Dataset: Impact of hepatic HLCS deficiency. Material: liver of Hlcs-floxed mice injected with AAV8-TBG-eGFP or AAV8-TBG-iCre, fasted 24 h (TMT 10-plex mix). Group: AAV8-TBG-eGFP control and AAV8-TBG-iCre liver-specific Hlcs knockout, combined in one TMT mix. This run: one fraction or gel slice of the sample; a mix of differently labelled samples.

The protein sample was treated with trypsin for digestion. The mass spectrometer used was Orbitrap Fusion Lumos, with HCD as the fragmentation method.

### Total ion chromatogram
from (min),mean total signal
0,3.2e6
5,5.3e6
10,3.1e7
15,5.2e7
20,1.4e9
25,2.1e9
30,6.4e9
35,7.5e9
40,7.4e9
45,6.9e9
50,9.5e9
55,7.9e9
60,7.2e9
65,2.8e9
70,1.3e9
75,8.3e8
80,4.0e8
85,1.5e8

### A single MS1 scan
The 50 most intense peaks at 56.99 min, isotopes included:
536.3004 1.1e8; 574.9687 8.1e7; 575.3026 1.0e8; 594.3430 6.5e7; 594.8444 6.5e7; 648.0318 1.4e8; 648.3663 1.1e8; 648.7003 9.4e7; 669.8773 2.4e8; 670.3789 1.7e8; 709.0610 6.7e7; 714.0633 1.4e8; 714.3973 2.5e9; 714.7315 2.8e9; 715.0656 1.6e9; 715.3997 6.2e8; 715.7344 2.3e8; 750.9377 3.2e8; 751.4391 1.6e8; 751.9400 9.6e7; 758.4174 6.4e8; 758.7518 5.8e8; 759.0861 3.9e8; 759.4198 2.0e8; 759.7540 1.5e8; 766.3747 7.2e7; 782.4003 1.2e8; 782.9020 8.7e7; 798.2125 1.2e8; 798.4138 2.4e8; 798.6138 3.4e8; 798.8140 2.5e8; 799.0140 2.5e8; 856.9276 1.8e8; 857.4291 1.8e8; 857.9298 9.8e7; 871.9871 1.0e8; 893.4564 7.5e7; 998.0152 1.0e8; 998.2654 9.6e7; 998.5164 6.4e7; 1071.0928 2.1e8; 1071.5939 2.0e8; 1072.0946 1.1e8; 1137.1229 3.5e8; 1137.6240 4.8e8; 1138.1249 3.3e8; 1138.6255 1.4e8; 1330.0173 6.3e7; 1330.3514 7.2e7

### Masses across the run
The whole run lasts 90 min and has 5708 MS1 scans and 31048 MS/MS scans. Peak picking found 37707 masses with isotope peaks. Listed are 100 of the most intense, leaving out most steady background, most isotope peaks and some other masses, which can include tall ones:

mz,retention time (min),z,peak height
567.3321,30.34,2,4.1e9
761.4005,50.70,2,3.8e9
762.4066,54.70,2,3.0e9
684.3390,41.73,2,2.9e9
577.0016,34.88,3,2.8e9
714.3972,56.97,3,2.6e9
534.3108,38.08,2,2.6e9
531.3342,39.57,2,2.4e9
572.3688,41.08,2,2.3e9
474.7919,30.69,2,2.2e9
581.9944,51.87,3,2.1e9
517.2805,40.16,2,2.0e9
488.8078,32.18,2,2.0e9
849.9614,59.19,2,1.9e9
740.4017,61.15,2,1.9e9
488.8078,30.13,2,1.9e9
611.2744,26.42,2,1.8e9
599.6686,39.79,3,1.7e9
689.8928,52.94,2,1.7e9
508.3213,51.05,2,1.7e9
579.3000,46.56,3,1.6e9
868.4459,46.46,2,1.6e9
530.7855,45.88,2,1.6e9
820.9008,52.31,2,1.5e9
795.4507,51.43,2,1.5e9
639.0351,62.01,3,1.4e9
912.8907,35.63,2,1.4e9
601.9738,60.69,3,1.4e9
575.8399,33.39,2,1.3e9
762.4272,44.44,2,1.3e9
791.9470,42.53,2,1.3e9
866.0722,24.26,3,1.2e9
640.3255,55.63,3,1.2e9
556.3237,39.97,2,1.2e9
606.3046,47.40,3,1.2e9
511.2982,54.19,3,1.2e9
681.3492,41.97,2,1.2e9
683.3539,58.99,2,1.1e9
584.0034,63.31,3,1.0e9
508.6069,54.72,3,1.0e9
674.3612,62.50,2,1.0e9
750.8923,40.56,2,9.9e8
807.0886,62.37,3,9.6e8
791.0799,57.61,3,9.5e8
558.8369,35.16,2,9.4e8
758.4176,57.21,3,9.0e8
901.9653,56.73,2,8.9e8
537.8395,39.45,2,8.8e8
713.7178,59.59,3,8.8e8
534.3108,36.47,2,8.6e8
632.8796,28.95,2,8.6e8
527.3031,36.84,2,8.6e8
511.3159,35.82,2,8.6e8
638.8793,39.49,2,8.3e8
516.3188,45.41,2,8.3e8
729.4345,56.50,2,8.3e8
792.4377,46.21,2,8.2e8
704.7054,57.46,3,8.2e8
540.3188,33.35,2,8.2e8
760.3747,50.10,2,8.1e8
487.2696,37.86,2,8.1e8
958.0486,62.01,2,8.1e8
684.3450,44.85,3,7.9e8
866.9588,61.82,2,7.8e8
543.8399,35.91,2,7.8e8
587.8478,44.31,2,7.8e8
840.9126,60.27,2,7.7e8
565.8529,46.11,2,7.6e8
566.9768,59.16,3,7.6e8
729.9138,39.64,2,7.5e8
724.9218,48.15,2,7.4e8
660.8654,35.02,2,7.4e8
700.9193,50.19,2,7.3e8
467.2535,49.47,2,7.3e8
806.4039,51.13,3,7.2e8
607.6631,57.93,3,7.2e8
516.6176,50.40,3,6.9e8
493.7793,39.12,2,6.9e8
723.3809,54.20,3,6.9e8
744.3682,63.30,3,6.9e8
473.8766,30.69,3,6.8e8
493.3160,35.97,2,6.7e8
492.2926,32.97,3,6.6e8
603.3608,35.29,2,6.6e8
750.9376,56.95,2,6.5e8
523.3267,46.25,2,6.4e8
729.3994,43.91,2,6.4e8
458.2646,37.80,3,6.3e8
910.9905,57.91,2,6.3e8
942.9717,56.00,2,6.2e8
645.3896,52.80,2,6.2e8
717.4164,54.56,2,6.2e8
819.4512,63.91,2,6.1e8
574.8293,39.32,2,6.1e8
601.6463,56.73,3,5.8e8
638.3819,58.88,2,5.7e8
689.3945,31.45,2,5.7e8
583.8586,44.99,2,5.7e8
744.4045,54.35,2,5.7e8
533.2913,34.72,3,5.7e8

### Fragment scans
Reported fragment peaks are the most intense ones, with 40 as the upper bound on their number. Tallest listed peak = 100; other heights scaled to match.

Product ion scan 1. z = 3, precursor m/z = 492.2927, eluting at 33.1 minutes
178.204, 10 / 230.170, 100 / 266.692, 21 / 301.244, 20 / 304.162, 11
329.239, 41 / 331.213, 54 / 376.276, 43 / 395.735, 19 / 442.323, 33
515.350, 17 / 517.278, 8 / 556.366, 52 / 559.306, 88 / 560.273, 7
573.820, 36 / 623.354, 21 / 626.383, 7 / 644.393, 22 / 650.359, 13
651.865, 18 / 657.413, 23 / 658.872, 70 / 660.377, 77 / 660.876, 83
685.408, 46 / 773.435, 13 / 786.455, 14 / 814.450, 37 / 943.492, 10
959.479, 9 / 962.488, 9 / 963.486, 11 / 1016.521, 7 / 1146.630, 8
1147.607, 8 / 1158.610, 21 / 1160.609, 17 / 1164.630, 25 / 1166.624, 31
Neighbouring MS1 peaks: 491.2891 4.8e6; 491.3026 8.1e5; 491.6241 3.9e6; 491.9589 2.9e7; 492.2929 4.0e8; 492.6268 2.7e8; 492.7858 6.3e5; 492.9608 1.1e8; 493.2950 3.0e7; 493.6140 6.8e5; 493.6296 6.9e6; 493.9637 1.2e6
Candidate: (+229.16)-VLNEEERK(+229.16)
Match confidence: 99%
Protein: Catalase (Cat, P24270)
Peak identities: y1 376.276, y2^2 266.692, y3^2 331.213, y4^2 395.735, y6^2 517.278, y7 1146.630, y7^2 573.820, b1 329.239, b2 442.323, b3 556.366, b4 685.408, b5 814.450, b6 943.492, y2-NH3 515.350, y3-NH3 644.393, y4-NH3 773.435, y6-NH3 1016.521, a1 301.244, a4 657.413, a5 786.455, whole tag 230.170

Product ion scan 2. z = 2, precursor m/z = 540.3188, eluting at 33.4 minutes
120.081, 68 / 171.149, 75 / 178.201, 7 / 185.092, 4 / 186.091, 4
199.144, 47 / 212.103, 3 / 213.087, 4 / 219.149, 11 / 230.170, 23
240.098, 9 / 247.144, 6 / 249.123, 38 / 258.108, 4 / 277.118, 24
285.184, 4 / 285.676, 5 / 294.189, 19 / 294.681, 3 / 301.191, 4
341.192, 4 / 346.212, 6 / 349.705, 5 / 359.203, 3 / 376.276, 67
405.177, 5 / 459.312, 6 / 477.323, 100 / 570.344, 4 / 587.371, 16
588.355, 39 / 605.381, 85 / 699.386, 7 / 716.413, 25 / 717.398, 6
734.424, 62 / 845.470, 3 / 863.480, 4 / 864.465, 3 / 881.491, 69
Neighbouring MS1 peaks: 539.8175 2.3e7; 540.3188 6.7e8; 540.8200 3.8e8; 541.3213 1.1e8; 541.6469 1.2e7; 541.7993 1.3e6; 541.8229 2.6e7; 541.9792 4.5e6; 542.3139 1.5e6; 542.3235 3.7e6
Candidate: VVFEQTK(+229.16)
Match confidence: 99%
Protein: Triosephosphate isomerase (Tpi1, P17751)
Peak identities: y1 376.276, y2 477.323, y3 605.381, y4 734.424, y5 881.491, b2 199.144, b3 346.212, y2-H2O 459.312, y3-H2O 587.371, y3-NH3 588.355, y4-H2O 716.413, y4-NH3 717.398, y4-NH3^2 359.203, y5-H2O 863.480, y5-NH3 864.465, a2 171.149, int(VF-CO) 219.149, int(EQ-H2O) 240.098, int(VF) 247.144, int(FE-CO) 249.123, int(EQ) 258.108, int(FE) 277.118, int(FEQ) 405.177, immonium F 120.081, whole tag 230.170

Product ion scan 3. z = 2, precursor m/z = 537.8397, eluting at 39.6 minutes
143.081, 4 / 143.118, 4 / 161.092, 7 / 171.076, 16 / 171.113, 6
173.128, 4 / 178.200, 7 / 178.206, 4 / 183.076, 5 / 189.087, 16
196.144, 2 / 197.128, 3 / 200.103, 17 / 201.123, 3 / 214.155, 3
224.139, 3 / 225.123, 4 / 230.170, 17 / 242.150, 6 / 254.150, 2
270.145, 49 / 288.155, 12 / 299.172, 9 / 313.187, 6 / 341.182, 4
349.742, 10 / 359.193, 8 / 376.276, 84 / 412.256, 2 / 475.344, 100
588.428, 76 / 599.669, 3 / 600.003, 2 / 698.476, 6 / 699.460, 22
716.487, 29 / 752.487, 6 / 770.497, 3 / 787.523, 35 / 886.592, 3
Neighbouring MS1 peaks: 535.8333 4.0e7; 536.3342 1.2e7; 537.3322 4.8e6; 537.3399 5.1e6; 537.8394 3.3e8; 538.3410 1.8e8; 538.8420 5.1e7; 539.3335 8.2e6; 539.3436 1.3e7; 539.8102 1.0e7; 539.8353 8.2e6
Candidate: STVAQLVK(+229.16)
Match confidence: 99%
Protein: ATP synthase F(1) complex subunit alpha, mitochondrial (Atp5f1a, Q03265)
Peak identities: y1 376.276, y2 475.344, y3 588.428, y4 716.487, y5 787.523, y6 886.592, b2 189.087, b3 288.155, b4 359.193, y4-H2O 698.476, y4-NH3 699.460, y5-NH3 770.497, b2-H2O 171.076, b3-H2O 270.145, b4-H2O 341.182, a2 161.092, int(VA-CO) 143.118, int(VA) 171.113, int(TV-CO) 173.128, int(AQ) 200.103, int(TV) 201.123, int(QL-CO) 214.155, int(QL) 242.150, int(VAQ) 299.172, int(AQL) 313.187, int(VAQL) 412.256, whole tag 230.170

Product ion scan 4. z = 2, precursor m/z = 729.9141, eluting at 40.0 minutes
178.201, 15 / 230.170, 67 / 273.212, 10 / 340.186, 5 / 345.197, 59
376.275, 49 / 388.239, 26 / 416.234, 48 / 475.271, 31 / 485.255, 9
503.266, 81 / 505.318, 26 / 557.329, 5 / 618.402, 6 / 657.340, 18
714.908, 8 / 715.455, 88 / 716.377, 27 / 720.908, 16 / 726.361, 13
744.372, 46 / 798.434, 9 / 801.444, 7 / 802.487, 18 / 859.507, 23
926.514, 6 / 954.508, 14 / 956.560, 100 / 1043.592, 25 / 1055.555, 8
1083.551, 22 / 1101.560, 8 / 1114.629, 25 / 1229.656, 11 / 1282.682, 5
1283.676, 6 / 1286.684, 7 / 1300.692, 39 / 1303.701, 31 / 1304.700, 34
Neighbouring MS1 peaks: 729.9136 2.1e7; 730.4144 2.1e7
Candidate: (+229.16)-DASPGSPLEK(+229.16)
Match confidence: 99%
Protein: Hydroxymethylglutaryl-CoA synthase, mitochondrial (Hmgcs2, P54869)
Peak identities: y1 376.275, y2 505.318, y3 618.402, y4 715.455, y5 802.487, y6 859.507, y7 956.560, y8 1043.592, y9 1114.629, b1 345.197, b2 416.234, b3 503.266, b5 657.340, b6 744.372, b8 954.508, b9 1083.551, b3-H2O 485.255, b6-H2O 726.361, a2 388.239, a3 475.271, a6 716.377, a8 926.514, a9 1055.555, p-H2O^2 720.908, int(PLE) 340.186, whole tag 230.170

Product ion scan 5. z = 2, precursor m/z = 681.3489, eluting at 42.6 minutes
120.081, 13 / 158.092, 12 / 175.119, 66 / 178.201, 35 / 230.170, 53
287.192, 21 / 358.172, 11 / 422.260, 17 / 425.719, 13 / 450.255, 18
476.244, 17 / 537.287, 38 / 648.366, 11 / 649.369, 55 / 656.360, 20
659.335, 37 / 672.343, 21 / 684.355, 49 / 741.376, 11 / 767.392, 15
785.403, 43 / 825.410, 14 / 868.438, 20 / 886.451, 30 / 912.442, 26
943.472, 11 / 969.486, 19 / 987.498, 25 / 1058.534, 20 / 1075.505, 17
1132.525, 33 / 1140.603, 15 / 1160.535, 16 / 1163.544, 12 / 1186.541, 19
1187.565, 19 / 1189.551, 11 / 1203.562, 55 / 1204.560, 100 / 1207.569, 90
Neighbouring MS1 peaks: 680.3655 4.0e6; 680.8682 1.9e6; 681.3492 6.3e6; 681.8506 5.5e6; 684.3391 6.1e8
Candidate: (+229.16)-GYSFTTTAER
Match confidence: 99%
Protein: Actin, cytoplasmic 2 (Actg1, P63260) (or a close relative)
Peak identities: y1 175.119, y4 476.244, y7 825.410, y8 912.442, y9 1075.505, b1 287.192, b2 450.255, b3 537.287, b4 684.355, b5 785.403, b6 886.451, b7 987.498, b8 1058.534, y1-NH3 158.092, y3-NH3 358.172, b5-H2O 767.392, b6-H2O 868.438, b7-H2O 969.486, a2 422.260, a4 656.360, p-H2O^2 672.343, immonium F 120.081, whole tag 230.170

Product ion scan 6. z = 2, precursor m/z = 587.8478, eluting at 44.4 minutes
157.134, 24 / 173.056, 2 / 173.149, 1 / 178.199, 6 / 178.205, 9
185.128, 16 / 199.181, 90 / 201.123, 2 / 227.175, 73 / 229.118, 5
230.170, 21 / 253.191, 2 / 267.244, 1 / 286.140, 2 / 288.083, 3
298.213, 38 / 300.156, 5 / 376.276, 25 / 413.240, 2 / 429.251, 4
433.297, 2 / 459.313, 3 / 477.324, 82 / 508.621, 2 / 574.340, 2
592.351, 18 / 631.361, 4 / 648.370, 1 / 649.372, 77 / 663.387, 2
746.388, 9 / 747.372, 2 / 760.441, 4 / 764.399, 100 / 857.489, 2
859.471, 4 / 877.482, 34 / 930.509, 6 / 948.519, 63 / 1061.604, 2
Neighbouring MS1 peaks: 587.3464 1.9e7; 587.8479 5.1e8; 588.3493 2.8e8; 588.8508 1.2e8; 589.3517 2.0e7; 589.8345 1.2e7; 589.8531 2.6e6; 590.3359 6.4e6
Candidate: IIALDGDTK(+229.16)
Match confidence: 99%
Protein: Transketolase (Tkt, P40142)
Peak identities: y1 376.276, y2 477.324, y3 592.351, y4 649.372, y5 764.399, y6 877.482, y7 948.519, y8 1061.604, b2 227.175, b3 298.213, y2-H2O 459.313, y3-H2O 574.340, y4-H2O 631.361, y5-H2O 746.388, y5-NH3 747.372, y6-H2O 859.471, y7-H2O 930.509, a2 199.181, int(IA-CO) 157.134, int(DG) 173.056, int(IA) 185.128, int(LD-CO) 201.123, int(LD) 229.118, int(LDG) 286.140, int(DGD) 288.083, int(ALD) 300.156, int(IALD) 413.240, whole tag 230.170

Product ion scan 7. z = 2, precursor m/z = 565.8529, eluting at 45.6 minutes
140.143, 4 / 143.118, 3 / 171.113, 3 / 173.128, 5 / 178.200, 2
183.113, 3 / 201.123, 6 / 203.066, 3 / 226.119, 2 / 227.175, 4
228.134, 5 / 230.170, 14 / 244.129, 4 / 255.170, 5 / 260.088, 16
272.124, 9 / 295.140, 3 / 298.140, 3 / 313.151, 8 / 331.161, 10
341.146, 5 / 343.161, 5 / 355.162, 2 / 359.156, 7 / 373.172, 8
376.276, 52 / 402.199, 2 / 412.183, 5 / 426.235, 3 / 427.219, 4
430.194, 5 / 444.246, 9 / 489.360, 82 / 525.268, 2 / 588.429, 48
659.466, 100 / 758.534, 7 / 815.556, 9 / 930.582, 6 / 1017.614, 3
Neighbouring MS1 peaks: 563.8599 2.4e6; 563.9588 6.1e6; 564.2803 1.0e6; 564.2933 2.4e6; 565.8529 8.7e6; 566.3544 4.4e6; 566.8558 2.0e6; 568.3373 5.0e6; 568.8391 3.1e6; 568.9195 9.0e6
Candidate: LSDGVAVLK(+229.16)
Match confidence: 99%
Protein: 60 kDa heat shock protein, mitochondrial (Hspd1, P63038)
Peak identities: y1 376.276, y2 489.360, y3 588.429, y4 659.466, y5 758.534, y6 815.556, y7 930.582, y8 1017.614, b2 201.123, b4 373.172, b2-H2O 183.113, b3-H2O 298.140, b4-H2O 355.162, b6-H2O 525.268, a2 173.128, int(VA-CO) 143.118, int(VA) 171.113, int(SD) 203.066, int(GVA) 228.134, int(SDG) 260.088, int(DGV) 272.124, int(DGVA) 343.161, int(SDGV) 359.156, whole tag 230.170

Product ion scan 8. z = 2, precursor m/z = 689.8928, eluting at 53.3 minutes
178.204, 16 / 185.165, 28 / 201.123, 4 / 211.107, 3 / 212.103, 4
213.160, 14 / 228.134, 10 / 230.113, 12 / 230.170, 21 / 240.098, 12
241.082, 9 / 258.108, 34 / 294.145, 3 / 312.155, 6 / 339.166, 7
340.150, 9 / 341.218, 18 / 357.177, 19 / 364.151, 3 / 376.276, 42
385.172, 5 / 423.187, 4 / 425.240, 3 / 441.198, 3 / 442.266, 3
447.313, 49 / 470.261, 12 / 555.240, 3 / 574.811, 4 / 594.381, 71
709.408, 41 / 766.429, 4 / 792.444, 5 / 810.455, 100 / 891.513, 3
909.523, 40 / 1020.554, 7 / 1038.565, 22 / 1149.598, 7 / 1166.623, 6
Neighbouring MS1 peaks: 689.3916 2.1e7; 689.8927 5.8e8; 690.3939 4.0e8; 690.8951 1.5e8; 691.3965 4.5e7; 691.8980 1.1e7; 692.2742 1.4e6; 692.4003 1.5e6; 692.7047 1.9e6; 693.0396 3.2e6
Candidate: LVQEVTDFAK(+229.16)
Match confidence: 99%
Protein: Albumin (Alb, P07724)
Peak identities: y1 376.276, y2 447.313, y3 594.381, y4 709.408, y5 810.455, y6 909.523, y7 1038.565, y8 1166.623, b2 213.160, b3 341.218, b4 470.261, y5-H2O 792.444, y6-H2O 891.513, y7-H2O 1020.554, y8-NH3 1149.598, y8-H2O^2 574.811, a2 185.165, a4 442.266, int(VT) 201.123, int(VQ) 228.134, int(QE-CO) 230.113, int(QE-H2O) 240.098, int(QE) 258.108, int(VQE-H2O) 339.166, int(VQE) 357.177, int(TDF) 364.151, whole tag 230.170

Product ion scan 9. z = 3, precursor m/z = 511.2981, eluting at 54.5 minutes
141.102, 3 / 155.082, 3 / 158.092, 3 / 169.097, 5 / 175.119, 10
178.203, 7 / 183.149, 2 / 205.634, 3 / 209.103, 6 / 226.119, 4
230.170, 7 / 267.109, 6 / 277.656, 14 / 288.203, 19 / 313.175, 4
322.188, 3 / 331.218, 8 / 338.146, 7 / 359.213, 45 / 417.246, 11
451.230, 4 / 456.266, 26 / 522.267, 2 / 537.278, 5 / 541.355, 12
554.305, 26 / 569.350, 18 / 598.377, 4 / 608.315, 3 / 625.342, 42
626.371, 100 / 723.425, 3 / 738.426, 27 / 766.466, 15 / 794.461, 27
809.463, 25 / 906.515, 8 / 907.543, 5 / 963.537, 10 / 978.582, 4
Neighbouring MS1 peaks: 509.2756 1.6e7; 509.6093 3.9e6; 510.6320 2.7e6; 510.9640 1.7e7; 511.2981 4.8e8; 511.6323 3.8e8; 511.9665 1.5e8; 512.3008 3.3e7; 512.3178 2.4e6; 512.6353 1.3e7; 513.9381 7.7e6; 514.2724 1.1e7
Candidate: (+229.16)-EPLGPALAHELR
Match confidence: 99%
Protein: Selenium-binding protein 2 (Selenbp2, Q63836) (or a close relative)
Peak identities: y1 175.119, y2 288.203, y3 417.246, y4 554.305, y4^2 277.656, y5 625.342, y5^2 313.175, y6 738.426, y7 809.463, y8 906.515, y9 963.537, b1 359.213, b2 456.266, b3 569.350, b4 626.371, b5 723.425, b6 794.461, b7 907.543, b8 978.582, y1-NH3 158.092, y4-NH3 537.278, y5-NH3 608.315, a1 331.218, a3 541.355, a4 598.377, a6 766.466, int(PA-CO) 141.102, int(GP) 155.082, int(PA) 169.097, int(AH) 209.103, int(GPA) 226.119, int(HE) 267.109, int(LAH) 322.188, int(AHE) 338.146, int(LAHE) 451.230, whole tag 230.170

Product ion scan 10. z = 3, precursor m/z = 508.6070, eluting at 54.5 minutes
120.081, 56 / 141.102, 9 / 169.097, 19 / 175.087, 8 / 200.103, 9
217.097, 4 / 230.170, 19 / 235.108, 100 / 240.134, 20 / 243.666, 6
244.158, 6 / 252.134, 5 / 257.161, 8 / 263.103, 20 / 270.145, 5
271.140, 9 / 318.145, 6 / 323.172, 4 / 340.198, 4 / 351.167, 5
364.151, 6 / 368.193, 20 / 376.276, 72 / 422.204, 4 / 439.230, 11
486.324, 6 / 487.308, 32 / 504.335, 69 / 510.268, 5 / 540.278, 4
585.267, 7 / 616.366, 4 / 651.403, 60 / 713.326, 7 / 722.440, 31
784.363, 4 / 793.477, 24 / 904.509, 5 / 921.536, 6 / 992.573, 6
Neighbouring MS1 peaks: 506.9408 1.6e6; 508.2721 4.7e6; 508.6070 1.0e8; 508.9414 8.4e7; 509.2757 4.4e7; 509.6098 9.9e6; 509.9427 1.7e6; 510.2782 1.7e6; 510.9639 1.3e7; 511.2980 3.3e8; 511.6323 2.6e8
Candidate: DFTPAAQAAFQK(+229.16)
Match confidence: 99%
Protein: Hemoglobin subunit beta-1 (Hbb-b1, P02088) (or a close relative)
Peak identities: y1 376.276, y2 504.335, y3 651.403, y4 722.440, y5 793.477, y6 921.536, y7 992.573, b2 263.103, b3 364.151, y2-H2O 486.324, y2-NH3 487.308, y2-NH3^2 244.158, y6-NH3 904.509, b6-H2O 585.267, b7-H2O 713.326, b8-H2O 784.363, a2 235.108, int(PA-CO) 141.102, int(PA) 169.097, int(AQ) 200.103, int(PAA) 240.134, int(TPA-H2O) 252.134, int(TPA) 270.145, int(AAQ) 271.140, int(PAAQ) 368.193, int(PAAQA) 439.230, int(PAAQAA) 510.268, immonium F 120.081, whole tag 230.170

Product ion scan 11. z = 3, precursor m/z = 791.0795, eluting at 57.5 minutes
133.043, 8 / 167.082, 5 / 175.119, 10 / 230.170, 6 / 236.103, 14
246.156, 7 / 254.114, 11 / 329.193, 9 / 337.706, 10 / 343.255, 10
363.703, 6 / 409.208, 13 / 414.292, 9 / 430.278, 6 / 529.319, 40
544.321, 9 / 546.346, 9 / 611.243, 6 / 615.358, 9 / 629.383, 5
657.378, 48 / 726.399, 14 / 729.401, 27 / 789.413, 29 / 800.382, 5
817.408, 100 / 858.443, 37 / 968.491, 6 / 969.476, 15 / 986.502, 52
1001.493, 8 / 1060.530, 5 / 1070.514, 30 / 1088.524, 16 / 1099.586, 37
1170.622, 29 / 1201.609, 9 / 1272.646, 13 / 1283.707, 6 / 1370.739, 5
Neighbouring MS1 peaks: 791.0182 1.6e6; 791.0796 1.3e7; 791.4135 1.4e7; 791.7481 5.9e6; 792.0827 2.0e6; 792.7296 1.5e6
Candidate: (+229.16)-IADQC(+57.02)PSSLAIQENANALAR
Match confidence: 99%
Protein: Fructose-bisphosphate aldolase B (Aldob, Q91Y97)
Peak identities: y1 175.119, y2 246.156, y4 430.278, y5 544.321, y6 615.358, y7 729.401, y8 858.443, y9 986.502, y10 1099.586, y11 1170.622, y12 1283.707, y13 1370.739, b1 343.255, b2 414.292, b3 529.319, b4 657.378, b5 817.408, b7 1001.493, b8 1088.524, b9 1201.609, b10 1272.646, y9-H2O 968.491, y9-NH3 969.476, b5-NH3 800.382, b8-H2O 1070.514, a4 629.383, a5 789.413, a8 1060.530, immonium C(cam) 133.043, whole tag 230.170

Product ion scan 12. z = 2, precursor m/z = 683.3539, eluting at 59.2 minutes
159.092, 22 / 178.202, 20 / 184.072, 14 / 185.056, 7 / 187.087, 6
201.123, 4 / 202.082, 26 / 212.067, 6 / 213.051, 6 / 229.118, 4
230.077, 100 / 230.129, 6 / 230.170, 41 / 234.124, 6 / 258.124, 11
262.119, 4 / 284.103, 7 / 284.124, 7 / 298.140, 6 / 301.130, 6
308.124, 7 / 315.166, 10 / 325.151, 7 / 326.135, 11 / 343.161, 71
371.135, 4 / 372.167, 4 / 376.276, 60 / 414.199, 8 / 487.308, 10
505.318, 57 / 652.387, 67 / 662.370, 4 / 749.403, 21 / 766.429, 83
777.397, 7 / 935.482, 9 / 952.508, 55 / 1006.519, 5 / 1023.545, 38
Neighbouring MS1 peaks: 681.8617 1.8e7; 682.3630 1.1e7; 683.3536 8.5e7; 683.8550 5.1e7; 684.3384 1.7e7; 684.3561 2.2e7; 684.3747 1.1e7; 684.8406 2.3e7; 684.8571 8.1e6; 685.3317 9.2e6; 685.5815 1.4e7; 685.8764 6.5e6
Candidate: NDIAWNFEK(+229.16)
Match confidence: 99%
Protein: Glutathione peroxidase 1 (Gpx1, P11352)
Peak identities: y1 376.276, y2 505.318, y3 652.387, y4 766.429, y5 952.508, y6 1023.545, b2 230.077, b3 343.161, b4 414.199, y2-H2O 487.308, y4-NH3 749.403, y5-NH3 935.482, y6-NH3 1006.519, b2-H2O 212.067, b2-NH3 213.051, b3-H2O 325.151, b3-NH3 326.135, a2 202.082, a3 315.166, int(DI-CO) 201.123, int(DI) 229.118, int(AW-CO) 230.129, int(NF-CO) 234.124, int(AW) 258.124, int(NF) 262.119, int(WN) 301.130, int(AWN) 372.167, immonium W 159.092, whole tag 230.170

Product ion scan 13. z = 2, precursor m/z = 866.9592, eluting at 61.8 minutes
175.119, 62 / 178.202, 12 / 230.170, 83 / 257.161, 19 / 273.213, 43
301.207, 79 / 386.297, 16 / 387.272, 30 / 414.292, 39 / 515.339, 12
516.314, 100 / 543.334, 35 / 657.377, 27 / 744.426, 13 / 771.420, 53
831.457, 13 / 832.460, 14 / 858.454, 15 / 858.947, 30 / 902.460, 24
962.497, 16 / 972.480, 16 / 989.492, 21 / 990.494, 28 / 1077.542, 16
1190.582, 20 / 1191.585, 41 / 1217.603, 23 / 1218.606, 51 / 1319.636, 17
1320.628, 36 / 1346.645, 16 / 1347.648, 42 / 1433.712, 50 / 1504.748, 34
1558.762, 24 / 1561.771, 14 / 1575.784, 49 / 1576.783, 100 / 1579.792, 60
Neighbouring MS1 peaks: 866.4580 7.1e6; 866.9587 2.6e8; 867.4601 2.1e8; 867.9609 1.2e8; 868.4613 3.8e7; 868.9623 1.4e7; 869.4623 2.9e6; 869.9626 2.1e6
Candidate: (+229.16)-ALENNMSLDEIVR
Match confidence: 99%
Protein: Carbamoyl-phosphate synthase [ammonia], mitochondrial (Cps1, Q8C196)
Peak identities: y1 175.119, y3 387.272, y4 516.314, y6 744.426, y7 831.457, y8 962.497, y10 1190.582, y11 1319.636, b1 301.207, b2 414.292, b3 543.334, b4 657.377, b5 771.420, b6 902.460, b7 989.492, b9 1217.603, b10 1346.645, y2-NH3 257.161, a1 273.213, a2 386.297, a3 515.339, whole tag 230.170, y7 iso1 832.460

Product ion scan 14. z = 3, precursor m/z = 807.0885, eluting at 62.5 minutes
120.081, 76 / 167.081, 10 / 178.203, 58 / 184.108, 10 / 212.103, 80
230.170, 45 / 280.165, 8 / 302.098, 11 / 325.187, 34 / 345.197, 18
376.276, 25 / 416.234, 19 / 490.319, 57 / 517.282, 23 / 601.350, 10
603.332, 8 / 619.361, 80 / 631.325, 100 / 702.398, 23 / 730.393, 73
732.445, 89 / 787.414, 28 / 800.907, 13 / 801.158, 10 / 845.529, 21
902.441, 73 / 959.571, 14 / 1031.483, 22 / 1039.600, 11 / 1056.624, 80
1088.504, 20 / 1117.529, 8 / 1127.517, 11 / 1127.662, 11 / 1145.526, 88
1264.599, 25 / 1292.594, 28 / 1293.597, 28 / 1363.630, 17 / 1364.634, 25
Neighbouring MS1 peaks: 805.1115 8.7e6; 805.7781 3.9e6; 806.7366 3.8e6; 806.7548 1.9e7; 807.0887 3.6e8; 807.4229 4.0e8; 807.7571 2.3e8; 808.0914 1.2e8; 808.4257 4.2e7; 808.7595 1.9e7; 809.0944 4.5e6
Candidate: (+229.16)-DATNVGDEGGFAPNILENK(+229.16)
Match confidence: 99%
Protein: Alpha-enolase (Eno1, P17182)
Peak identities: y1 376.276, y2 490.319, y3 619.361, y4 732.445, y5 845.529, y6 959.571, y7 1056.624, y8 1127.662, b1 345.197, b2 416.234, b3 517.282, b4 631.325, b5 730.393, b6 787.414, b7 902.441, b8 1031.483, b9 1088.504, b10 1145.526, b11 1292.594, b12 1363.630, y3-H2O 601.350, y7-NH3 1039.600, b10-H2O 1127.517, a4 603.332, a5 702.398, a10 1117.529, a11 1264.599, int(PN-CO) 184.108, int(PN) 212.103, int(GDE) 302.098, int(PNI) 325.187, immonium F 120.081, whole tag 230.170, b11 iso1 1293.597, b12 iso1 1364.634

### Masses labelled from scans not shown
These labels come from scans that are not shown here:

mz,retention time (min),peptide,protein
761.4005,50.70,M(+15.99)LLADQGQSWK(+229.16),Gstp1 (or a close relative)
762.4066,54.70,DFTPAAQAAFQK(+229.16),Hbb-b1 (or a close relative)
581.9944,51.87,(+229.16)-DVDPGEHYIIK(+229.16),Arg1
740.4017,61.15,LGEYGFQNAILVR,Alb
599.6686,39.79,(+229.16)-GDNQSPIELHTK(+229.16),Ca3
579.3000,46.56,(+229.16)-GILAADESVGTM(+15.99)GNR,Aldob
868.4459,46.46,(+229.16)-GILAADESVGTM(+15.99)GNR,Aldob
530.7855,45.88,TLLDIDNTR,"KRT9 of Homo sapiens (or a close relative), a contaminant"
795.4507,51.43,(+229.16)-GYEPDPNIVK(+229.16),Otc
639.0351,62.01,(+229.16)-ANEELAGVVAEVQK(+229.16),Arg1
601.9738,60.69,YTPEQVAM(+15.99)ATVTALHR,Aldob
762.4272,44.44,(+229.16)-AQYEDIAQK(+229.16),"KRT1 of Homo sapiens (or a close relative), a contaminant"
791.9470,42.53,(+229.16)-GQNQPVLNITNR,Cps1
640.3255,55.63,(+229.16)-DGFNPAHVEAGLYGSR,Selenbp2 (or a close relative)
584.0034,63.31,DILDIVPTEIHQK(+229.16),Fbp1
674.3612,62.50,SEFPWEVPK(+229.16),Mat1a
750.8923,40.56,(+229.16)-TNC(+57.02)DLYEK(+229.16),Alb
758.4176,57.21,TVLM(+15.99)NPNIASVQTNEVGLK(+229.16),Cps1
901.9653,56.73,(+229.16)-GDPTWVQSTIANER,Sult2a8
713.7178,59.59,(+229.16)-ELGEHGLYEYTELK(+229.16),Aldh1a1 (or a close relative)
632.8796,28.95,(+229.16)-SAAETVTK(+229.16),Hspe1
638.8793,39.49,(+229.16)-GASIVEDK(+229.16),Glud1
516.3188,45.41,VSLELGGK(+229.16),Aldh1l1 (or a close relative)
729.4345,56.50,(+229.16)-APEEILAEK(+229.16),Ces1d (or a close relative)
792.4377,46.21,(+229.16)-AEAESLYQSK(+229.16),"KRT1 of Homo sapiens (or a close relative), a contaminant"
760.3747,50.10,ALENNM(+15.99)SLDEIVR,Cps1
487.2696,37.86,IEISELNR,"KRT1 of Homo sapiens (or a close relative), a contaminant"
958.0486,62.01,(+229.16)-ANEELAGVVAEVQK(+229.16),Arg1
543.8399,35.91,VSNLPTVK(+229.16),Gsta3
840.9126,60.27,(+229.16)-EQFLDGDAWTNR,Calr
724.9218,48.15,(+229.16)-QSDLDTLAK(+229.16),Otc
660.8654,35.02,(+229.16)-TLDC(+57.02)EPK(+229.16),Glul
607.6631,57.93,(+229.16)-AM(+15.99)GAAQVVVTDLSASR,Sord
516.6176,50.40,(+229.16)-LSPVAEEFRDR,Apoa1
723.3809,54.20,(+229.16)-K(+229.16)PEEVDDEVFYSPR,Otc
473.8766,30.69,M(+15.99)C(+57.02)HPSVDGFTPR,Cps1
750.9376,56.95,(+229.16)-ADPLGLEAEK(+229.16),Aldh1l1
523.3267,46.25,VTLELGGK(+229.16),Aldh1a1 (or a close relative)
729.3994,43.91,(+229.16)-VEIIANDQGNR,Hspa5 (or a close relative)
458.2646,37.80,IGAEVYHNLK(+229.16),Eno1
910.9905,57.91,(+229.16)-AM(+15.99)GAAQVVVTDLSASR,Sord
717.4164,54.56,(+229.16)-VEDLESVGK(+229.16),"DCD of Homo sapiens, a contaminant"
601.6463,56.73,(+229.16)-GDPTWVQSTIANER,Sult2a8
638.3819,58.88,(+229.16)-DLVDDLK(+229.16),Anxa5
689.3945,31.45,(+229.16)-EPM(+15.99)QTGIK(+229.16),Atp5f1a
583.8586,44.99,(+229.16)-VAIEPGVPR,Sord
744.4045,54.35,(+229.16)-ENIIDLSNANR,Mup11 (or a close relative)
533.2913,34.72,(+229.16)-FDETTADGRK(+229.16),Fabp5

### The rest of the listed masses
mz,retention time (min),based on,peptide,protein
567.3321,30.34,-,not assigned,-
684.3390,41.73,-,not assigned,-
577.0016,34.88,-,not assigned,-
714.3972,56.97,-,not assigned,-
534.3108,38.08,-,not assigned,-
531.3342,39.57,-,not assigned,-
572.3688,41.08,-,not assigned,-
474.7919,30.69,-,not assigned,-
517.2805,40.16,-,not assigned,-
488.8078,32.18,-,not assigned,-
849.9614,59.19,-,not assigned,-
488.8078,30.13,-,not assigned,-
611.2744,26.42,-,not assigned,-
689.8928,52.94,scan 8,LVQEVTDFAK(+229.16),Alb
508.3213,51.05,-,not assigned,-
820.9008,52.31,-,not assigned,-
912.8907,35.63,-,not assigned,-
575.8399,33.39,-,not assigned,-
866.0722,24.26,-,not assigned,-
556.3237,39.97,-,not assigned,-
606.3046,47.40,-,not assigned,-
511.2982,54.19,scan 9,(+229.16)-EPLGPALAHELR,Selenbp2 (or a close relative)
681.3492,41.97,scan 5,(+229.16)-GYSFTTTAER,Actg1 (or a close relative)
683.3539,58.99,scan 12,NDIAWNFEK(+229.16),Gpx1
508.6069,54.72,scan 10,DFTPAAQAAFQK(+229.16),Hbb-b1 (or a close relative)
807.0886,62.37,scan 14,(+229.16)-DATNVGDEGGFAPNILENK(+229.16),Eno1
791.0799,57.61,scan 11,(+229.16)-IADQC(+57.02)PSSLAIQENANALAR,Aldob
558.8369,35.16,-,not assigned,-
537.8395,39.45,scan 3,STVAQLVK(+229.16),Atp5f1a
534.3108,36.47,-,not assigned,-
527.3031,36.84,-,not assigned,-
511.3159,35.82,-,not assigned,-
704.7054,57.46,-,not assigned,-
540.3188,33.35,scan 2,VVFEQTK(+229.16),Tpi1
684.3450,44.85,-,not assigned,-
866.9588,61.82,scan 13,(+229.16)-ALENNMSLDEIVR,Cps1
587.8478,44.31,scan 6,IIALDGDTK(+229.16),Tkt
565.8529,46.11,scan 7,LSDGVAVLK(+229.16),Hspd1
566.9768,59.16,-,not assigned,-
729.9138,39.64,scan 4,(+229.16)-DASPGSPLEK(+229.16),Hmgcs2
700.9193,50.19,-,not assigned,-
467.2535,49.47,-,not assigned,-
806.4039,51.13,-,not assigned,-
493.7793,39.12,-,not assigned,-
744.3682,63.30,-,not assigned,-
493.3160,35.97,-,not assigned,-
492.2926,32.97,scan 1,(+229.16)-VLNEEERK(+229.16),Cat
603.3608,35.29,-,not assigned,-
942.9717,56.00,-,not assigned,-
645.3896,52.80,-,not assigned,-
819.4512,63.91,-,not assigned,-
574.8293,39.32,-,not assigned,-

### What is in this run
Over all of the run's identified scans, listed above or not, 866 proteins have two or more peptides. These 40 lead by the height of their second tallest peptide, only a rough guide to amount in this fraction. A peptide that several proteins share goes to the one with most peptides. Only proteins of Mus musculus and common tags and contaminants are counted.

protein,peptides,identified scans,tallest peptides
"Albumin (Alb, P07724)",28,99,1.9e9 1.7e9 9.9e8
"Fructose-bisphosphate aldolase B (Aldob, Q91Y97)",9,317,1.6e9 1.4e9 9.5e8
"Arginase-1 (Arg1, Q61176)",5,106,2.1e9 1.4e9 1.2e8
"Selenium-binding protein 2 (Selenbp2, Q63836)",9,124,1.2e9 1.2e9 4.2e8
"Carbamoyl-phosphate synthase [ammonia], mitochondrial (Cps1, Q8C196)",27,155,1.3e9 9.0e8 8.1e8
"ATP synthase F(1) complex subunit alpha, mitochondrial (Atp5f1a, Q03265)",15,59,9.0e8 8.8e8 5.7e8
"Keratin, type II cytoskeletal 1 (KRT1, P04264, Homo sapiens), a common contaminant",18,57,1.3e9 8.2e8 8.1e8
"Ornithine transcarbamylase, mitochondrial (Otc, P11725)",7,23,1.5e9 7.4e8 6.9e8
"Cytosolic 10-formyltetrahydrofolate dehydrogenase (Aldh1l1, Q8R0Y6)",18,62,8.3e8 6.5e8 4.8e8
"Aldehyde dehydrogenase 1A1 (Aldh1a1, P24549)",8,23,8.8e8 6.4e8 2.1e8
"Alpha-enolase (Eno1, P17182)",7,40,9.6e8 6.3e8 3.6e8
"Sorbitol dehydrogenase (Sord, Q64442)",10,59,7.2e8 5.7e8 2.2e7
"Catalase (Cat, P24270)",16,62,6.6e8 5.6e8 4.9e8
"Protein disulfide-isomerase (P4hb, P09103)",10,23,4.6e8 4.4e8 1.4e8
"Endoplasmic reticulum chaperone BiP (Hspa5, P20029)",6,27,6.4e8 4.3e8 2.5e8
"Heat shock protein HSP 90-beta (Hsp90ab1, P11499)",10,26,8.4e8 4.3e8 2.2e8
"60 kDa heat shock protein, mitochondrial (Hspd1, P63038)",10,34,7.6e8 4.2e8 5.0e7
"Glutathione S-transferase P 1 (Gstp1, P19157)",4,30,3.8e9 4.1e8 2.5e7
"Dermcidin (DCD, P81605, Homo sapiens), a common contaminant",3,5,6.2e8 4.1e8 4.1e7
"Apolipoprotein A-I (Apoa1, Q00623)",2,11,6.9e8 3.9e8
"Hemoglobin subunit beta-1 (Hbb-b1, P02088) (or a close relative)",7,17,3.0e9 3.8e8 8.7e7
"Fructose-1,6-bisphosphatase 1 (Fbp1, Q9QXD6)",8,51,1.0e9 3.7e8 2.7e8
"Major urinary protein 11 (Mup11, P04938) (or a close relative)",5,15,5.7e8 3.7e8 2.2e7
"Calreticulin (Calr, P14211)",8,38,7.7e8 3.5e8 1.8e8
"Glycogen phosphorylase, liver form (Pygl, Q9ET01)",7,14,3.8e8 3.4e8 5.4e7
"S-adenosylmethionine synthase isoform type-1 (Mat1a, Q91X83)",6,23,1.0e9 2.9e8 4.6e7
"Elongation factor 1-alpha 1 (Eef1a1, P10126)",7,35,4.3e8 2.8e8 2.6e8
"Fatty acid-binding protein 5 (Fabp5, Q05816)",2,8,5.7e8 2.8e8
"Stress-70 protein, mitochondrial (Hspa9, P38647)",6,24,3.1e8 2.5e8 1.1e8
"Dimethylglycine dehydrogenase, mitochondrial (Dmgdh, Q9DBT9)",9,14,2.5e8 2.3e8 1.7e8
"Actin, cytoplasmic 2 (Actg1, P63260) (or a close relative)",7,53,1.2e9 2.1e8 2.1e8
"Indolethylamine N-methyltransferase (Inmt, P40936)",5,27,2.6e8 2.1e8 1.9e8
"Peroxisomal acyl-coenzyme A oxidase 1 (Acox1, Q9R0H0)",6,25,2.5e8 2.1e8 1.5e8
"Murinoglobulin-1 (Mug1, P28665)",10,22,3.0e8 2.1e8 8.1e7
"NADP-dependent malic enzyme (Me1, P06801)",6,16,4.0e8 2.1e8 1.0e7
"Thiosulfate sulfurtransferase (Tst, P52196)",3,13,2.6e8 2.1e8 7.1e5
"Sterol carrier protein 2 (Scp2, P32020)",8,82,2.1e8 2.0e8 1.2e8
"4-hydroxyphenylpyruvate dioxygenase (Hpd, P49429)",7,52,2.0e8 2.0e8 9.4e7
"Argininosuccinate lyase (Asl, Q91YI0)",5,15,3.0e8 1.9e8 1.8e7
"Methylmalonate-semialdehyde/malonate-semialdehyde dehydrogenase [acylating], mitochondrial (Aldh6a1, Q9EQ20)",9,24,4.9e8 1.8e8 1.4e8